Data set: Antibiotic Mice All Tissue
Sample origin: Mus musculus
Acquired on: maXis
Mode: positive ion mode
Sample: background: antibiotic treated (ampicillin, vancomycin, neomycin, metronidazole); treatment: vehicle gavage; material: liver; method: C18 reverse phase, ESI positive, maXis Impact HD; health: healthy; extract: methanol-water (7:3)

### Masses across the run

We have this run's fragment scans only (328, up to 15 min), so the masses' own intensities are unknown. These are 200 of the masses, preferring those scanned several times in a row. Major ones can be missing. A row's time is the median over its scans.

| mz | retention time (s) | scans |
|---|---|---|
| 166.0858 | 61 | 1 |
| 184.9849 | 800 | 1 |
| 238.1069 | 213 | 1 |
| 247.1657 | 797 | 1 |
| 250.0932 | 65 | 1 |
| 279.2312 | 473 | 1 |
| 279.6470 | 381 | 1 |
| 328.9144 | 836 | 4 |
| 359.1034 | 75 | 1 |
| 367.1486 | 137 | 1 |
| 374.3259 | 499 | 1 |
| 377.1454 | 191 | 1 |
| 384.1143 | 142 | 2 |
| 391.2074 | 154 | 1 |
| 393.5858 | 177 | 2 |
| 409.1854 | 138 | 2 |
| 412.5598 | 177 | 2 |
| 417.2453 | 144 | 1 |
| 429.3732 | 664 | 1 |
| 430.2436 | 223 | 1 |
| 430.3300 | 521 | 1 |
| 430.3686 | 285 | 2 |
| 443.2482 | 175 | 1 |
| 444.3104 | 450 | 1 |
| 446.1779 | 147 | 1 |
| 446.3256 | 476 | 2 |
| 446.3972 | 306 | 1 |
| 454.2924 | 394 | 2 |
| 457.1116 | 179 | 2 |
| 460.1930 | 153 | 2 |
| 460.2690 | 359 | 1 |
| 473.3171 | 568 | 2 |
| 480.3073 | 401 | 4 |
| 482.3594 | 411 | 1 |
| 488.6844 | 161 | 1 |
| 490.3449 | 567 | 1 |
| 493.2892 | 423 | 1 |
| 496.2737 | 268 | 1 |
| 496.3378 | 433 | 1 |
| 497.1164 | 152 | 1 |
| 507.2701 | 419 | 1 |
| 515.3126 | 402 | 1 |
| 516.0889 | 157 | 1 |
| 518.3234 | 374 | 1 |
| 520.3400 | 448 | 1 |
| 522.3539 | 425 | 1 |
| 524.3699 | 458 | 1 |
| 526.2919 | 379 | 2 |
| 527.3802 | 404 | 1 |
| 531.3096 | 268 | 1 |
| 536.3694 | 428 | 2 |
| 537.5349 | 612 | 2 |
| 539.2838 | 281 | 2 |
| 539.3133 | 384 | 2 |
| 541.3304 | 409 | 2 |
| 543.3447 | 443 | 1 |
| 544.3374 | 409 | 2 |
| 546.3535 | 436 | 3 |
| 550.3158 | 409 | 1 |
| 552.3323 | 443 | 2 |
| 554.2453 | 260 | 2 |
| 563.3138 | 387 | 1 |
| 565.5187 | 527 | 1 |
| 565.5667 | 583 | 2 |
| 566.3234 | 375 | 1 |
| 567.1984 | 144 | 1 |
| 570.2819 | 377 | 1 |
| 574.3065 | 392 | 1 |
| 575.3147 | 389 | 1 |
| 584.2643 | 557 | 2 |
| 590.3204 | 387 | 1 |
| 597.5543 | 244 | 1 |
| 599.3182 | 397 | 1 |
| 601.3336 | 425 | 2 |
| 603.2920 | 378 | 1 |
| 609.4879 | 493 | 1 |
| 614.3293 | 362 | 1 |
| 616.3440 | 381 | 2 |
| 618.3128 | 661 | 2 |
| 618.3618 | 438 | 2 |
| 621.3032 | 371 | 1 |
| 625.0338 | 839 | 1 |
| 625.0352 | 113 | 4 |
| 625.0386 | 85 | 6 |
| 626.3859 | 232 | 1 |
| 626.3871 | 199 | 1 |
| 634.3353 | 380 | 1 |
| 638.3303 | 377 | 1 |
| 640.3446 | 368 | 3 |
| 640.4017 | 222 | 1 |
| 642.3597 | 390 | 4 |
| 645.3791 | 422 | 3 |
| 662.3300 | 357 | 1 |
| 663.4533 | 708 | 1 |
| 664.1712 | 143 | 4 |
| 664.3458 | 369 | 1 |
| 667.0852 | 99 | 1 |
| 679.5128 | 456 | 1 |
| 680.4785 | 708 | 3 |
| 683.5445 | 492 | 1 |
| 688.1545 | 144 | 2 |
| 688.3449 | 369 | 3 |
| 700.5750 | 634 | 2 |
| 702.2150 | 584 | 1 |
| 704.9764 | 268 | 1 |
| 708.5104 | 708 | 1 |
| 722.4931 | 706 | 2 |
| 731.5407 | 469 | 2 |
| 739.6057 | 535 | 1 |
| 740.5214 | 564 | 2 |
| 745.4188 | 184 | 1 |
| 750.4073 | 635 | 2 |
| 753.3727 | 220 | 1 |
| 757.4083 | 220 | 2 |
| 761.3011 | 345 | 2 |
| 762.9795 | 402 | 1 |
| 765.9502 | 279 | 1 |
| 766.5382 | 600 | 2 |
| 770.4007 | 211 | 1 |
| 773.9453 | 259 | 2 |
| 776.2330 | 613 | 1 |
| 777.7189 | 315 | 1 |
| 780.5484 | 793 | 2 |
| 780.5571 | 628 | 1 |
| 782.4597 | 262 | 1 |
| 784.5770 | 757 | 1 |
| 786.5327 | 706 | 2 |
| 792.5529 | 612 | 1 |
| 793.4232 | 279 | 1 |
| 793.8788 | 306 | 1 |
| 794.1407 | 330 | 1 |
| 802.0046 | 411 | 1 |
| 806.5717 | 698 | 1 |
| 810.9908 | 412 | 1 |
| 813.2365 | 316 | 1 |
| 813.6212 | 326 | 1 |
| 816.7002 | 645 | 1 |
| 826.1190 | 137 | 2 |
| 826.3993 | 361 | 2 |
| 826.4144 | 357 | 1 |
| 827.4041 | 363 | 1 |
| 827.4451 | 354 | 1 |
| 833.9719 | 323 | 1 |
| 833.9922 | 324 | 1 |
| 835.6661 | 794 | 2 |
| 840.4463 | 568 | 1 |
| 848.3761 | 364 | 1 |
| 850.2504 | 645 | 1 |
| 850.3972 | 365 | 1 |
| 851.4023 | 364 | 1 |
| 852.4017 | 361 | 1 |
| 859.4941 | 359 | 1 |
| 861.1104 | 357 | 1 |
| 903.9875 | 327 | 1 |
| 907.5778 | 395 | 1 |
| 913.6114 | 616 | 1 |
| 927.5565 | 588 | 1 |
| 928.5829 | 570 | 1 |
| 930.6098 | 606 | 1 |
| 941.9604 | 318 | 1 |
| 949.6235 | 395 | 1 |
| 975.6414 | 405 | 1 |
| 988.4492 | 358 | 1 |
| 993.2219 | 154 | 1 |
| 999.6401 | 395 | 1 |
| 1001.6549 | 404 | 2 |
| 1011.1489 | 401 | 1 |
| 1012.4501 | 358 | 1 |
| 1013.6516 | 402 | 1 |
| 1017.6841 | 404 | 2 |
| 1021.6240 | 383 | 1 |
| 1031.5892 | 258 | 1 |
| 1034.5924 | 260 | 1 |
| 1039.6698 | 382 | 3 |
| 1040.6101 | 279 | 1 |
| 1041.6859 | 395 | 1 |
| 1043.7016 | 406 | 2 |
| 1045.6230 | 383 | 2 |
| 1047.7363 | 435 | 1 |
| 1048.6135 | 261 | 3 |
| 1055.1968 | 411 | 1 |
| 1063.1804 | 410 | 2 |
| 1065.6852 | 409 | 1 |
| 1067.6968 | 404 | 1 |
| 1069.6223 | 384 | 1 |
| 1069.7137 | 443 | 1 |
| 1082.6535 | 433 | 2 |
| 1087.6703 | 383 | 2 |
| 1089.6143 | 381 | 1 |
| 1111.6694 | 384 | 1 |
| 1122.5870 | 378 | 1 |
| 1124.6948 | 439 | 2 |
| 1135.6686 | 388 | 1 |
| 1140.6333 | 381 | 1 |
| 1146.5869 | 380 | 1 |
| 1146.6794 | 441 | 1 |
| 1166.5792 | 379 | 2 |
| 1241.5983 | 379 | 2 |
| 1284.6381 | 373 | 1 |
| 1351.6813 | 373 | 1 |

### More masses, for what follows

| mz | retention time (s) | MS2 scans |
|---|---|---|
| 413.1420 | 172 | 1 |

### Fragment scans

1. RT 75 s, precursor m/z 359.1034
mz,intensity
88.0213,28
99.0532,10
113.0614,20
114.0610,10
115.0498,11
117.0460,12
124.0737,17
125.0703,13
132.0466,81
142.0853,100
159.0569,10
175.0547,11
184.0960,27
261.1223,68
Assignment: [M+H]+ of C11H23N2O7PS, probably Phosphopantetheine, CC(C)(COP(=O)(O)O)C(O)C(=O)NCCC(=O)NCCS.
Annotated peaks: 88.0213: C3H6NS+; 115.0498: C4H7N2O2+; 125.0703: C6H9N2O+; 132.0466: C5H10NOS+; 142.0853: C7H12NO2+; 184.0960: C9H14NO3+
Chance of each structure for C11H23N2O7PS [M+H]+: Phosphopantetheine, CC(C)(COP(=O)(O)O)C(O)C(=O)NCCC(=O)NCCS 0.76; not listed 0.24

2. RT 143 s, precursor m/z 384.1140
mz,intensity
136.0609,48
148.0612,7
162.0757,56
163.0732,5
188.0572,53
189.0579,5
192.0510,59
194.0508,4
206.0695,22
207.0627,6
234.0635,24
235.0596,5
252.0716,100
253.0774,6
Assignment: [M+H]+, C14H17N5O8, O=C(O)CC(Nc1ncnc2c1ncn2C1OC(CO)C(O)C1O)C(=O)O, S-N6-succinyladenosine [level 2].
Annotated peaks: 148.0612: C6H6N5+; 162.0757: C6H12NO4+; 192.0510: C7H6N5O2+; 234.0635: C11H10N2O4+•; 252.0716: C9H10N5O4+

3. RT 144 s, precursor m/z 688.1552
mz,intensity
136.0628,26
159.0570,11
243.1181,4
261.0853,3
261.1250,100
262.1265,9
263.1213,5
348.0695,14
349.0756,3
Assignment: Best structure, with high confidence: 3'-Dephosphocoenzyme A, CC(C)(COP(=O)(O)OP(=O)(O)OCC1OC(n2cnc3c(N)ncnc32)C(O)C1O)C(O)C(=O)NCCC(=O)NCCS (C21H35N7O13P2S, [M+H]+). Likely class: Purine nucleotides.
Chance of each structure for C21H35N7O13P2S [M+H]+: 3'-Dephosphocoenzyme A, CC(C)(COP(=O)(O)OP(=O)(O)OCC1OC(n2cnc3c(N)ncnc32)C(O)C1O)C(O)C(=O)NCCC(=O)NCCS 0.96; not listed 0.04

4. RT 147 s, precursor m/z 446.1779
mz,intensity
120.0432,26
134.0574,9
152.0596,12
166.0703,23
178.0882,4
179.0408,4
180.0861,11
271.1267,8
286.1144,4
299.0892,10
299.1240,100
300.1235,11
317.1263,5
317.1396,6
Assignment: [M+H]+ of C19H23N7O6, probably Tetrahydrofolic acid, Nc1nc2c(c(=O)[nH]1)NC(CNc1ccc(C(=O)NC(CCC(=O)O)C(=O)O)cc1)CN2.
Annotated peaks: 166.0703: C5H12NO5+; 180.0861: C6H14NO5+; 286.1144: C10H16N5O5+
Chance of each structure for C19H23N7O6 [M+H]+: Tetrahydrofolic acid, Nc1nc2c(c(=O)[nH]1)NC(CNc1ccc(C(=O)NC(CCC(=O)O)C(=O)O)cc1)CN2 0.81; not listed 0.19

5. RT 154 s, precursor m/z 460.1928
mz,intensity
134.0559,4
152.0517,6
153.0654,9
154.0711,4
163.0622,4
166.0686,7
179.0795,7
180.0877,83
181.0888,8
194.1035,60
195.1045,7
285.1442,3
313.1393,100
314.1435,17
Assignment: Best structure, with high confidence: 5-methyltetrahydrofolic acid, CN1c2c(nc(N)[nH]c2=O)NCC1CNc1ccc(C(=O)NC(CCC(=O)O)C(=O)O)cc1 (C20H25N7O6, [M+H]+).
Annotated peaks: 134.0559: C3H8N3O3+; 153.0654: C7H9N2O2+; 180.0877: C7H10N5O+; 194.1035: C8H12N5O+
Chance of each structure for C20H25N7O6 [M+H]+: 5-methyltetrahydrofolic acid, CN1c2c(nc(N)[nH]c2=O)NCC1CNc1ccc(C(=O)NC(CCC(=O)O)C(=O)O)cc1 0.93; not listed 0.07

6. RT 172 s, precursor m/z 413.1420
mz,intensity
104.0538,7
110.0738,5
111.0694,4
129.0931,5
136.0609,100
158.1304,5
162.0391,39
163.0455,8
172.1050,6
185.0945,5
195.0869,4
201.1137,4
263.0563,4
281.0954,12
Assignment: [M+H]+ of C15H20N6O8; best candidate, uncertain: N6-Threonylcarbamoyladenosine, CC(O)C(NC(=O)Nc1ncnc2c1ncn2C1OC(CO)C(O)C1O)C(=O)O. Likely class: Purine nucleosides.
Annotated peaks: 162.0391: C5H8NO5+; 201.1137: C11H13N4+
Chance of each structure for C15H20N6O8 [M+H]+: N6-Threonylcarbamoyladenosine, CC(O)C(NC(=O)Nc1ncnc2c1ncn2C1OC(CO)C(O)C1O)C(=O)O 0.67; CC(O)C(NC(=O)Nc1ncnc2c1ncn2C1(CO)OCC(O)C1O)C(=O)O 0.04; not listed 0.29

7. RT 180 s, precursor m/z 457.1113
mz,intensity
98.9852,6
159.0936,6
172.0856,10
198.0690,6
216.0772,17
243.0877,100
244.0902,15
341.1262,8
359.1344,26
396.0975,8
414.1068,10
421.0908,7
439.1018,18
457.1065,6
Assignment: Formula C17H21N4O9P, ion [M+H]+. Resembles flavin mononucleotide (Cc1cc2nc3c(O)nc(=O)nc-3n(CC(O)C(O)C(O)COP(=O)(O)O)c2cc1C) but not peak for peak; possibly an isomer.
Annotated peaks: 172.0856: C10H10N3+; 341.1262: C15H22N2O5P+; 359.1344: C17H19N4O5+ loss of H3PO4; 414.1068: C16H21N3O8P+ loss of HNCO; 421.0908: C17H18N4O7P+ loss of 2 H2O; 439.1018: C17H20N4O8P+ loss of H2O; 457.1065: C17H22N4O9P+ (precursor)

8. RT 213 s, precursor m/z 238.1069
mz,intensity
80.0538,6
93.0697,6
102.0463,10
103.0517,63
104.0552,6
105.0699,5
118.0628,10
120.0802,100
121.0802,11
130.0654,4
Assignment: [M+H]+ of C12H15NO4, probably N-lactoyl-phenylalanine, CC(O)C(=O)NC(Cc1ccccc1)C(=O)O. Likely class: Carboxylic acids and derivatives.
Annotated peaks: 93.0697: C7H9+; 102.0463: C8H6+•; 105.0699: C8H9+; 120.0802: C8H10N+ phenylalanine immonium; 130.0654: C9H8N+
Chance of each structure for C12H15NO4 [M+H]+: N-lactoyl-phenylalanine, CC(O)C(=O)NC(Cc1ccccc1)C(=O)O 0.90; not listed 0.10

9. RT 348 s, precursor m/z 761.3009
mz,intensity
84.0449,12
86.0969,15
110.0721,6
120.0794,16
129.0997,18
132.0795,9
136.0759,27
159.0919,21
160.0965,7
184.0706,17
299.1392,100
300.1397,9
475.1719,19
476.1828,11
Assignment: Tentatively C=CC1=C(C)C(=Cc2[nH]c(Cc3[nH]c(C=C4NC(=O)C(C)=C4C=C)c(C)c3CCC(=O)O)c(CCC(=O)OC3C(O)OC(C(=O)O)C(O)C3O)c2C)NC1=O or a related isomer (C39H44N4O12, [M+H]+). Likely class: Tetrapyrroles and derivatives.
Annotated peaks: 84.0449: C4H6NO+; 86.0969: C5H12N+; 132.0795: C9H10N+; 136.0759: C8H10NO+; 159.0919: C10H11N2+; 299.1392: C17H19N2O3+

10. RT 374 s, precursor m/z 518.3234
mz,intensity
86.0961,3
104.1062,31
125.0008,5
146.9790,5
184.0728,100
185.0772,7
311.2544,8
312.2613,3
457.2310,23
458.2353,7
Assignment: Likely the lipid LPC 18:3 (C26H48NO7P, [M+H]+).
Annotated peaks: 104.1062: C5H14NO+

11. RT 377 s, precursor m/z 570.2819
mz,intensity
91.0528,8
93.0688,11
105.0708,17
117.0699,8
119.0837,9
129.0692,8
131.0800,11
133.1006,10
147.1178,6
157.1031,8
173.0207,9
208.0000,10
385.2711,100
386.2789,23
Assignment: Level 3: C28H44NO9P | [M+H]+ | LPS 22:6 or isomer.
Annotated peaks: 93.0688: C7H9+; 117.0699: C9H9+; 129.0692: C10H9+; 133.1006: C10H13+; 173.0207: C3H10O6P+

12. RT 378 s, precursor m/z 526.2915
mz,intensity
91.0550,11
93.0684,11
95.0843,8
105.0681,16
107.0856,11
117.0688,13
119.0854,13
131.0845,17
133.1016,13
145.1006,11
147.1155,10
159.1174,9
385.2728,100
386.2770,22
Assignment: lysophosphatidylethanolamine; LPE 22:6; C27H44NO7P; [M+H]+.
Annotated peaks: 91.0550: C7H7+; 107.0856: C8H11+; 117.0688: C9H9+; 119.0854: C9H11+; 131.0845: C10H11+; 133.1016: C10H13+; 145.1006: C11H13+; 147.1155: C11H15+; 159.1174: C12H15+; 385.2728: C25H37O3+

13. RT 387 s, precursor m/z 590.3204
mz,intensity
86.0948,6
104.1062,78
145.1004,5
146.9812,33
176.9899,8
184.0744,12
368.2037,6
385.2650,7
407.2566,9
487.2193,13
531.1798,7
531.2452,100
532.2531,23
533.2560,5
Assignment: A weak lead: LPC 22:6, C30H50NO7P, [M+Na]+.
Annotated peaks: 104.1062: C5H14NO+; 145.1004: C11H13+; 146.9812: C2H5NaO4P+; 487.2193: C25H37NaO6P+; 531.2452: C27H41NaO7P+ loss of C3H9N; 532.2531: C27H42NaO7P+•

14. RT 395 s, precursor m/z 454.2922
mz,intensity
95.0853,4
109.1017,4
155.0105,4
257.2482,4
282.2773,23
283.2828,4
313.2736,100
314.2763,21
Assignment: LPE 16:0, C21H44NO7P, [M+H]+; lysophosphatidylethanolamine by its class-specific fragments.
Annotated peaks: 109.1017: C8H13+; 155.0105: C3H8O5P+; 282.2773: C18H36NO+; 313.2736: C19H37O3+

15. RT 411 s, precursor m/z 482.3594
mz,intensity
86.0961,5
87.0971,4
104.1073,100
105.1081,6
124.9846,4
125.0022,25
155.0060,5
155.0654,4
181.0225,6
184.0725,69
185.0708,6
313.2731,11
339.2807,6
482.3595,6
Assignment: Likely the lipid LPC O-16:0 (C24H52NO6P, [M+H]+).
Annotated peaks: 86.0961: C5H12N+; 104.1073: C5H14NO+; 313.2731: C19H37O3+; 482.3595: C24H53NO6P+ (precursor)

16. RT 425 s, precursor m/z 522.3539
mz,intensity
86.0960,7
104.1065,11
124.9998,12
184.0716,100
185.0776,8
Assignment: lysophosphatidylcholine; LPC 18:1; C26H52NO7P; [M+H]+.
Annotated peaks: 86.0960: C5H12N+; 104.1065: C5H14NO+; 124.9998: C2H6O4P+

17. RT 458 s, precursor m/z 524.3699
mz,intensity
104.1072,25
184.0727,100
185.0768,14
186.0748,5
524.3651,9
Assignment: lysophosphatidylcholine; LPC 18:0; C26H54NO7P; [M+H]+.
Annotated peaks: 104.1072: C5H14NO+; 524.3651: C26H55NO7P+ (precursor)

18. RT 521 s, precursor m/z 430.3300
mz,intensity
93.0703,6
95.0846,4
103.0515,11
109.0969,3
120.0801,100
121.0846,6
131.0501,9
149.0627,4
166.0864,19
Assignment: C27H43NO3, seen as [M+H]+: FA 18:1 amide of phenylalanine.
Annotated peaks: 93.0703: C7H9+; 95.0846: C7H11+; 120.0801: C8H10N+; 166.0864: C9H12NO2+

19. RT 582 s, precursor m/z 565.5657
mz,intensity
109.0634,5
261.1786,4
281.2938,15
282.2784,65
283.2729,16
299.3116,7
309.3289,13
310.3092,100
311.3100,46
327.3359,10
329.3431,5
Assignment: [M+H]+ of C36H72N2O2; probably N-[2-(hexadecanoylamino)ethyl]octadecanamide, CCCCCCCCCCCCCCCCCC(=O)NCCNC(=O)CCCCCCCCCCCCCCC or a near isomer.
Annotated peaks: 281.2938: C18H37N2+; 282.2784: C18H36NO+; 283.2729: C17H35N2O+; 310.3092: C20H40NO+; 327.3359: C20H43N2O+

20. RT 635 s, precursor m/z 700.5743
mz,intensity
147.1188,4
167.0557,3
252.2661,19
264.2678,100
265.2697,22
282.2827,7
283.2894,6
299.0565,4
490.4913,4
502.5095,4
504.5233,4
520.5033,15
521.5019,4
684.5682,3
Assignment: HexCer 18:1;O2/16:0, C40H77NO8, [M+H]+; hexosylceramide by its class-specific fragments.
Annotated peaks: 264.2678: C18H34N+

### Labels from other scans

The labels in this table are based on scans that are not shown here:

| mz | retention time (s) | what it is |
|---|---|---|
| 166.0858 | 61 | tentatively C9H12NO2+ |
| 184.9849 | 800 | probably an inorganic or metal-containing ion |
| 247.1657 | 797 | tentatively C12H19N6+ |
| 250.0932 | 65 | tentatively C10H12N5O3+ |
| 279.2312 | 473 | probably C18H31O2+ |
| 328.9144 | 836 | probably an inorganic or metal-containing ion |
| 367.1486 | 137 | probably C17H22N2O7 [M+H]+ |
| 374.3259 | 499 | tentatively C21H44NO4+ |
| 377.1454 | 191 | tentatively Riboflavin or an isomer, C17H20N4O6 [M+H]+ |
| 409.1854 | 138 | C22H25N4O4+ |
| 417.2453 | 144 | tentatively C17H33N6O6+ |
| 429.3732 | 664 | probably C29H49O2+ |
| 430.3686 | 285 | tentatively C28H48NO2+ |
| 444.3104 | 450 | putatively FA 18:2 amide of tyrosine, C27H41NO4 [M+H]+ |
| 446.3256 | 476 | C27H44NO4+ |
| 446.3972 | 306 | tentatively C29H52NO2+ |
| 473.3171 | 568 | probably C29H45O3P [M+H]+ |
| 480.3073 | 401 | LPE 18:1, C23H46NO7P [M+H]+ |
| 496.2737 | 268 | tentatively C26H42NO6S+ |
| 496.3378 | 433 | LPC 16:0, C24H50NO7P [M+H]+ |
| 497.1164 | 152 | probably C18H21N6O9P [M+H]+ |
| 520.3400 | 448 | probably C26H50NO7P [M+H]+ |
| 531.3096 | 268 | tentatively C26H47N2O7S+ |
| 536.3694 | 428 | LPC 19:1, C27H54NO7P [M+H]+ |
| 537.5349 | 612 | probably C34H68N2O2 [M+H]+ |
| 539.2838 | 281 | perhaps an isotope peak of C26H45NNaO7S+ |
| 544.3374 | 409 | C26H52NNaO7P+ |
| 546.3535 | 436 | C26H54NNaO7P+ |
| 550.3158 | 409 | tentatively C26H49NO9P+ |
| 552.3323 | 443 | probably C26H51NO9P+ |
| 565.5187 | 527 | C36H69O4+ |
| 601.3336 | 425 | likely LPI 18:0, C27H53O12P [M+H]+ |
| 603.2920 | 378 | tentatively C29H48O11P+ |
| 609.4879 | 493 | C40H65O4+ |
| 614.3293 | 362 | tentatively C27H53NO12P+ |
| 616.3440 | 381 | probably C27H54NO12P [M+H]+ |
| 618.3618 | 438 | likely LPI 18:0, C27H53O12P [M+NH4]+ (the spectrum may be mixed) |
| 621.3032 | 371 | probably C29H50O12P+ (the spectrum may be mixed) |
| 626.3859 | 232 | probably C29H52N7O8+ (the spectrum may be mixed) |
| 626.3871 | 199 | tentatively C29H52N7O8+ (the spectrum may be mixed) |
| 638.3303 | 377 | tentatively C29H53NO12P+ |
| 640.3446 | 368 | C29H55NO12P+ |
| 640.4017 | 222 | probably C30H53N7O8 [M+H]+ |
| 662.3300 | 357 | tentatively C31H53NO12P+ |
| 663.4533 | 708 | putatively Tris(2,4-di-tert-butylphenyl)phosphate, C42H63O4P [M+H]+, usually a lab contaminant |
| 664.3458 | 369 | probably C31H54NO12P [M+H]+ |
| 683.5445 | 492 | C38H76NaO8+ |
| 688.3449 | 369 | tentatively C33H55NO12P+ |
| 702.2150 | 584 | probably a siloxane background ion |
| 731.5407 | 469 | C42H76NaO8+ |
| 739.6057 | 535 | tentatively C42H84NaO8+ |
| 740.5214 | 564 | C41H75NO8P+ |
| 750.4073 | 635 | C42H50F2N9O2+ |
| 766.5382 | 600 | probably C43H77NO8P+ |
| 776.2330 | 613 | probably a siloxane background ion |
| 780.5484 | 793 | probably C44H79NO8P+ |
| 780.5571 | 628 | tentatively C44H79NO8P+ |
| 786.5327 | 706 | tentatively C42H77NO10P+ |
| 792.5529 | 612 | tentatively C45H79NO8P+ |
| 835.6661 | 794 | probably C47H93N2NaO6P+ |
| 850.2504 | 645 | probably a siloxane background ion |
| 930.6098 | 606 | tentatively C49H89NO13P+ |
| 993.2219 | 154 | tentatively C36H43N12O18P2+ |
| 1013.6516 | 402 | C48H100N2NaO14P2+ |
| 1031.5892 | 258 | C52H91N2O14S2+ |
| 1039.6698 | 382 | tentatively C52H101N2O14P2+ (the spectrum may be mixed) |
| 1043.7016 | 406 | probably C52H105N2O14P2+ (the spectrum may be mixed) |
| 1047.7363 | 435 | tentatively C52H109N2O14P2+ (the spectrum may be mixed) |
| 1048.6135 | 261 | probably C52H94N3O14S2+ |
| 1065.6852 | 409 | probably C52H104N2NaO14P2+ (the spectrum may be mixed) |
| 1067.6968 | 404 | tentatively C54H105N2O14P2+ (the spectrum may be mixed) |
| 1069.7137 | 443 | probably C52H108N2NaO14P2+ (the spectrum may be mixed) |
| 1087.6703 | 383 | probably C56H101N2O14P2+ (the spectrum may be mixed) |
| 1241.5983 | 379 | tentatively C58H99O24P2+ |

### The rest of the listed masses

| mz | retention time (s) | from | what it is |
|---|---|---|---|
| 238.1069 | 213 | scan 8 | likely N-lactoyl-phenylalanine, C12H15NO4 [M+H]+ |
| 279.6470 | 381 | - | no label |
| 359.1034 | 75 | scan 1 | likely Phosphopantetheine, C11H23N2O7PS [M+H]+ |
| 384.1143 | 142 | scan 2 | putatively S-N6-succinyladenosine, C14H17N5O8 [M+H]+ |
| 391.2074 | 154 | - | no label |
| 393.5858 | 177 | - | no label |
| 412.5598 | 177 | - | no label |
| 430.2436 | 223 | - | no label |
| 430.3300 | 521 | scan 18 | putatively FA 18:1 amide of phenylalanine, C27H43NO3 [M+H]+ |
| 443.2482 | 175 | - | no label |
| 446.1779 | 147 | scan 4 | likely Tetrahydrofolic acid, C19H23N7O6 [M+H]+ |
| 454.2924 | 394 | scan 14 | LPE 16:0, C21H44NO7P [M+H]+ |
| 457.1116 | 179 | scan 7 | tentatively flavin mononucleotide or an isomer, C17H21N4O9P [M+H]+ |
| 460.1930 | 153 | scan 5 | 5-methyltetrahydrofolic acid, C20H25N7O6 [M+H]+ |
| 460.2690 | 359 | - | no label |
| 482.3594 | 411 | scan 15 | likely LPC O-16:0, C24H52NO6P [M+H]+ |
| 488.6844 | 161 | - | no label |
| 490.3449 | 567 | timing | probably [M+NH4]+ of the molecule that gives 473.3171 (C29H45O3P) |
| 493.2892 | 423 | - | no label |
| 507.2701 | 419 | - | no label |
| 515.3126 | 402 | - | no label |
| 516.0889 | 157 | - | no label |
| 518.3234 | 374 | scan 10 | likely LPC 18:3, C26H48NO7P [M+H]+ |
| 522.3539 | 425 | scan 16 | LPC 18:1, C26H52NO7P [M+H]+ |
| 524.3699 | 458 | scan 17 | LPC 18:0, C26H54NO7P [M+H]+ |
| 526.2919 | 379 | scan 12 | LPE 22:6, C27H44NO7P [M+H]+ |
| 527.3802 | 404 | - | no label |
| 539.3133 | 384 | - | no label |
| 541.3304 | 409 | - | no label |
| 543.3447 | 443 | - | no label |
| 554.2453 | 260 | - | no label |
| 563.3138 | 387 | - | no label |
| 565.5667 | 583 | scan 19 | likely N-[2-(hexadecanoylamino)ethyl]octadecanamide or an isomer, C36H72N2O2 [M+H]+, usually a lab contaminant |
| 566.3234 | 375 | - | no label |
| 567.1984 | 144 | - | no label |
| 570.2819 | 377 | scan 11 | tentatively LPS 22:6 or an isomer, C28H44NO9P [M+H]+ |
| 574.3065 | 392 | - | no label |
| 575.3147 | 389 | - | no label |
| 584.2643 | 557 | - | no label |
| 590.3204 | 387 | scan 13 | tentatively LPC 22:6, C30H50NO7P [M+Na]+ |
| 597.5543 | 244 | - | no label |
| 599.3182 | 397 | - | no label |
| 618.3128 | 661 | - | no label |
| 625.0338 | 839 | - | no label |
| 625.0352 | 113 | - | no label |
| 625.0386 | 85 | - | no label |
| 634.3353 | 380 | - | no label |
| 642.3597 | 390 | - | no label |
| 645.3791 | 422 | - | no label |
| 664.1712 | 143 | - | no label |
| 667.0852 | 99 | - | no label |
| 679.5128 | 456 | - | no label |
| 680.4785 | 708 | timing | probably [M+NH4]+ of the molecule that gives 663.4533 (putatively Tris(2,4-di-tert-butylphenyl)phosphate), usually a lab contaminant |
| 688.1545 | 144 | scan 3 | 3'-Dephosphocoenzyme A, C21H35N7O13P2S [M+H]+ |
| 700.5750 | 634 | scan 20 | HexCer 18:1;O2/16:0, C40H77NO8 [M+H]+ |
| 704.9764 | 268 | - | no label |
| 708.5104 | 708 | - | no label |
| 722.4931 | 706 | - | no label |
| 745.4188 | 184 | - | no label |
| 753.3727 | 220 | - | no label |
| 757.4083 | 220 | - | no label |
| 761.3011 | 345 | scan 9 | tentatively C=CC1=C(C)C(=Cc2[nH]c(Cc3[nH]c(C=C4NC(=O)C(C)=C4C=C)c(C)c3CCC(=O)O)c(CCC(=O)OC3C(O)OC(C(=O)O)C(O)C3O)c2C)NC1=O or an isomer, C39H44N4O12 [M+H]+ |
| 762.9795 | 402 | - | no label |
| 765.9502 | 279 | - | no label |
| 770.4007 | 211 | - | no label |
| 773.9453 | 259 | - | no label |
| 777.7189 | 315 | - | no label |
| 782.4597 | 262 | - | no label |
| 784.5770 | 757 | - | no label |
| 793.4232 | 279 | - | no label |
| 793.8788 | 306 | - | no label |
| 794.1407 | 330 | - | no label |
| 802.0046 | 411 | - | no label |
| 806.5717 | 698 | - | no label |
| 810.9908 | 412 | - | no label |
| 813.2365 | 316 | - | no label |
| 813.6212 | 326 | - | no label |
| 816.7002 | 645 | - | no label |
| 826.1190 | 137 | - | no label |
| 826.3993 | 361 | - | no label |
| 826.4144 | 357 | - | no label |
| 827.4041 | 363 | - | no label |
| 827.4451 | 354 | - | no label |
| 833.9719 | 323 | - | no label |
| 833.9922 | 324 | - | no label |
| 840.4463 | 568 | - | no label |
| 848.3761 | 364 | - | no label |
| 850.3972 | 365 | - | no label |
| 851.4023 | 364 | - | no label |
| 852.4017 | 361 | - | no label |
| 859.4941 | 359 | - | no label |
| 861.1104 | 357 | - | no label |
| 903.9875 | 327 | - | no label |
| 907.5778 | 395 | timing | probably [2M+H]+ of the molecule that gives 454.2924 (LPE 16:0) |
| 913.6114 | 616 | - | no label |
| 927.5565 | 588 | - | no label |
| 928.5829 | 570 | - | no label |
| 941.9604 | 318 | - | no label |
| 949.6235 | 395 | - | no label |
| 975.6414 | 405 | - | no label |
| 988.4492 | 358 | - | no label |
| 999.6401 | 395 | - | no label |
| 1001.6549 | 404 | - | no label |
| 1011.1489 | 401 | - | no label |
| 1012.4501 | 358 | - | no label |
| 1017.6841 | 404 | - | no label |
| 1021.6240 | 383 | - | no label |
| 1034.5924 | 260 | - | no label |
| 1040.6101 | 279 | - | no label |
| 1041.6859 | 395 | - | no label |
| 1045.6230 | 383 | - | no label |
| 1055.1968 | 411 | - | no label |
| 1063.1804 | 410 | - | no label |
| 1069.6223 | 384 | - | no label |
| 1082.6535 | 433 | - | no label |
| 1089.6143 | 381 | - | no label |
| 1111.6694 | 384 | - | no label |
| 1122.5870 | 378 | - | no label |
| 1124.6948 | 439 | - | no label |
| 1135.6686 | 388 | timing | probably [2M+H]+ of the molecule that gives 590.3204 (tentatively LPC 22:6) |
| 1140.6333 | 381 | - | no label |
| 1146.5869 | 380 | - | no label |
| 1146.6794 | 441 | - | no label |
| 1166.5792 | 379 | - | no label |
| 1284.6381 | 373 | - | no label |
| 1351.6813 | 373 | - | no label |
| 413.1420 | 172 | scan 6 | tentatively N6-Threonylcarbamoyladenosine, C15H20N6O8 [M+H]+ |

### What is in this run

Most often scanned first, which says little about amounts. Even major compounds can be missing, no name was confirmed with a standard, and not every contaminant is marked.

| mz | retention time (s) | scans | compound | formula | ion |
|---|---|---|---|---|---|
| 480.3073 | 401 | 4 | LPE 18:1 | C23H46NO7P | [M+H]+ |
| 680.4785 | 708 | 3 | putatively Tris(2,4-di-tert-butylphenyl)phosphate, usually a lab contaminant | C42H63O4P | probably [M+NH4]+ |
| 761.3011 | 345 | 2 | tentatively C=CC1=C(C)C(=Cc2[nH]c(Cc3[nH]c(C=C4NC(=O)C(C)=C4C=C)c(C)c3CCC(=O)O)c(CCC(=O)OC3C(O)OC(C(=O)O)C(O)C3O)c2C)NC1=O or an isomer | C39H44N4O12 | [M+H]+ |
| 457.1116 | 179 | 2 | tentatively flavin mononucleotide or an isomer | C17H21N4O9P | [M+H]+ |
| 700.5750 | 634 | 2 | HexCer 18:1;O2/16:0 | C40H77NO8 | [M+H]+ |
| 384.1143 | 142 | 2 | putatively S-N6-succinyladenosine | C14H17N5O8 | [M+H]+ |
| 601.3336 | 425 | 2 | likely LPI 18:0 | C27H53O12P | [M+H]+ |
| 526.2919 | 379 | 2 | LPE 22:6 | C27H44NO7P | [M+H]+ |
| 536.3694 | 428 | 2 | LPC 19:1 | C27H54NO7P | [M+H]+ |
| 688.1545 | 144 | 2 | 3'-Dephosphocoenzyme A | C21H35N7O13P2S | [M+H]+ |
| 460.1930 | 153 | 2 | 5-methyltetrahydrofolic acid | C20H25N7O6 | [M+H]+ |
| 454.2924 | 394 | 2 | LPE 16:0 | C21H44NO7P | [M+H]+ |
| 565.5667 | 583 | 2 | likely N-[2-(hexadecanoylamino)ethyl]octadecanamide or an isomer, usually a lab contaminant | C36H72N2O2 | [M+H]+ |
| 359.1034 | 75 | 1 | likely Phosphopantetheine | C11H23N2O7PS | [M+H]+ |
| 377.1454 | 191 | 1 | tentatively Riboflavin or an isomer | C17H20N4O6 | [M+H]+ |
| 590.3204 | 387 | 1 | tentatively LPC 22:6 | C30H50NO7P | [M+Na]+ |
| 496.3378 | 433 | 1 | LPC 16:0 | C24H50NO7P | [M+H]+ |
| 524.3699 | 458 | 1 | LPC 18:0 | C26H54NO7P | [M+H]+ |
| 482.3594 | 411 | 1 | likely LPC O-16:0 | C24H52NO6P | [M+H]+ |
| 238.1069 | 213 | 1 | likely N-lactoyl-phenylalanine | C12H15NO4 | [M+H]+ |
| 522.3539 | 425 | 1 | LPC 18:1 | C26H52NO7P | [M+H]+ |
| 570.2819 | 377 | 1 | tentatively LPS 22:6 or an isomer | C28H44NO9P | [M+H]+ |
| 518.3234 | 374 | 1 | likely LPC 18:3 | C26H48NO7P | [M+H]+ |
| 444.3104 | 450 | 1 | putatively FA 18:2 amide of tyrosine | C27H41NO4 | [M+H]+ |
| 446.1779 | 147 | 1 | likely Tetrahydrofolic acid | C19H23N7O6 | [M+H]+ |
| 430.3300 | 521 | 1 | putatively FA 18:1 amide of phenylalanine | C27H43NO3 | [M+H]+ |
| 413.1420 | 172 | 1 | tentatively N6-Threonylcarbamoyladenosine | C15H20N6O8 | [M+H]+ |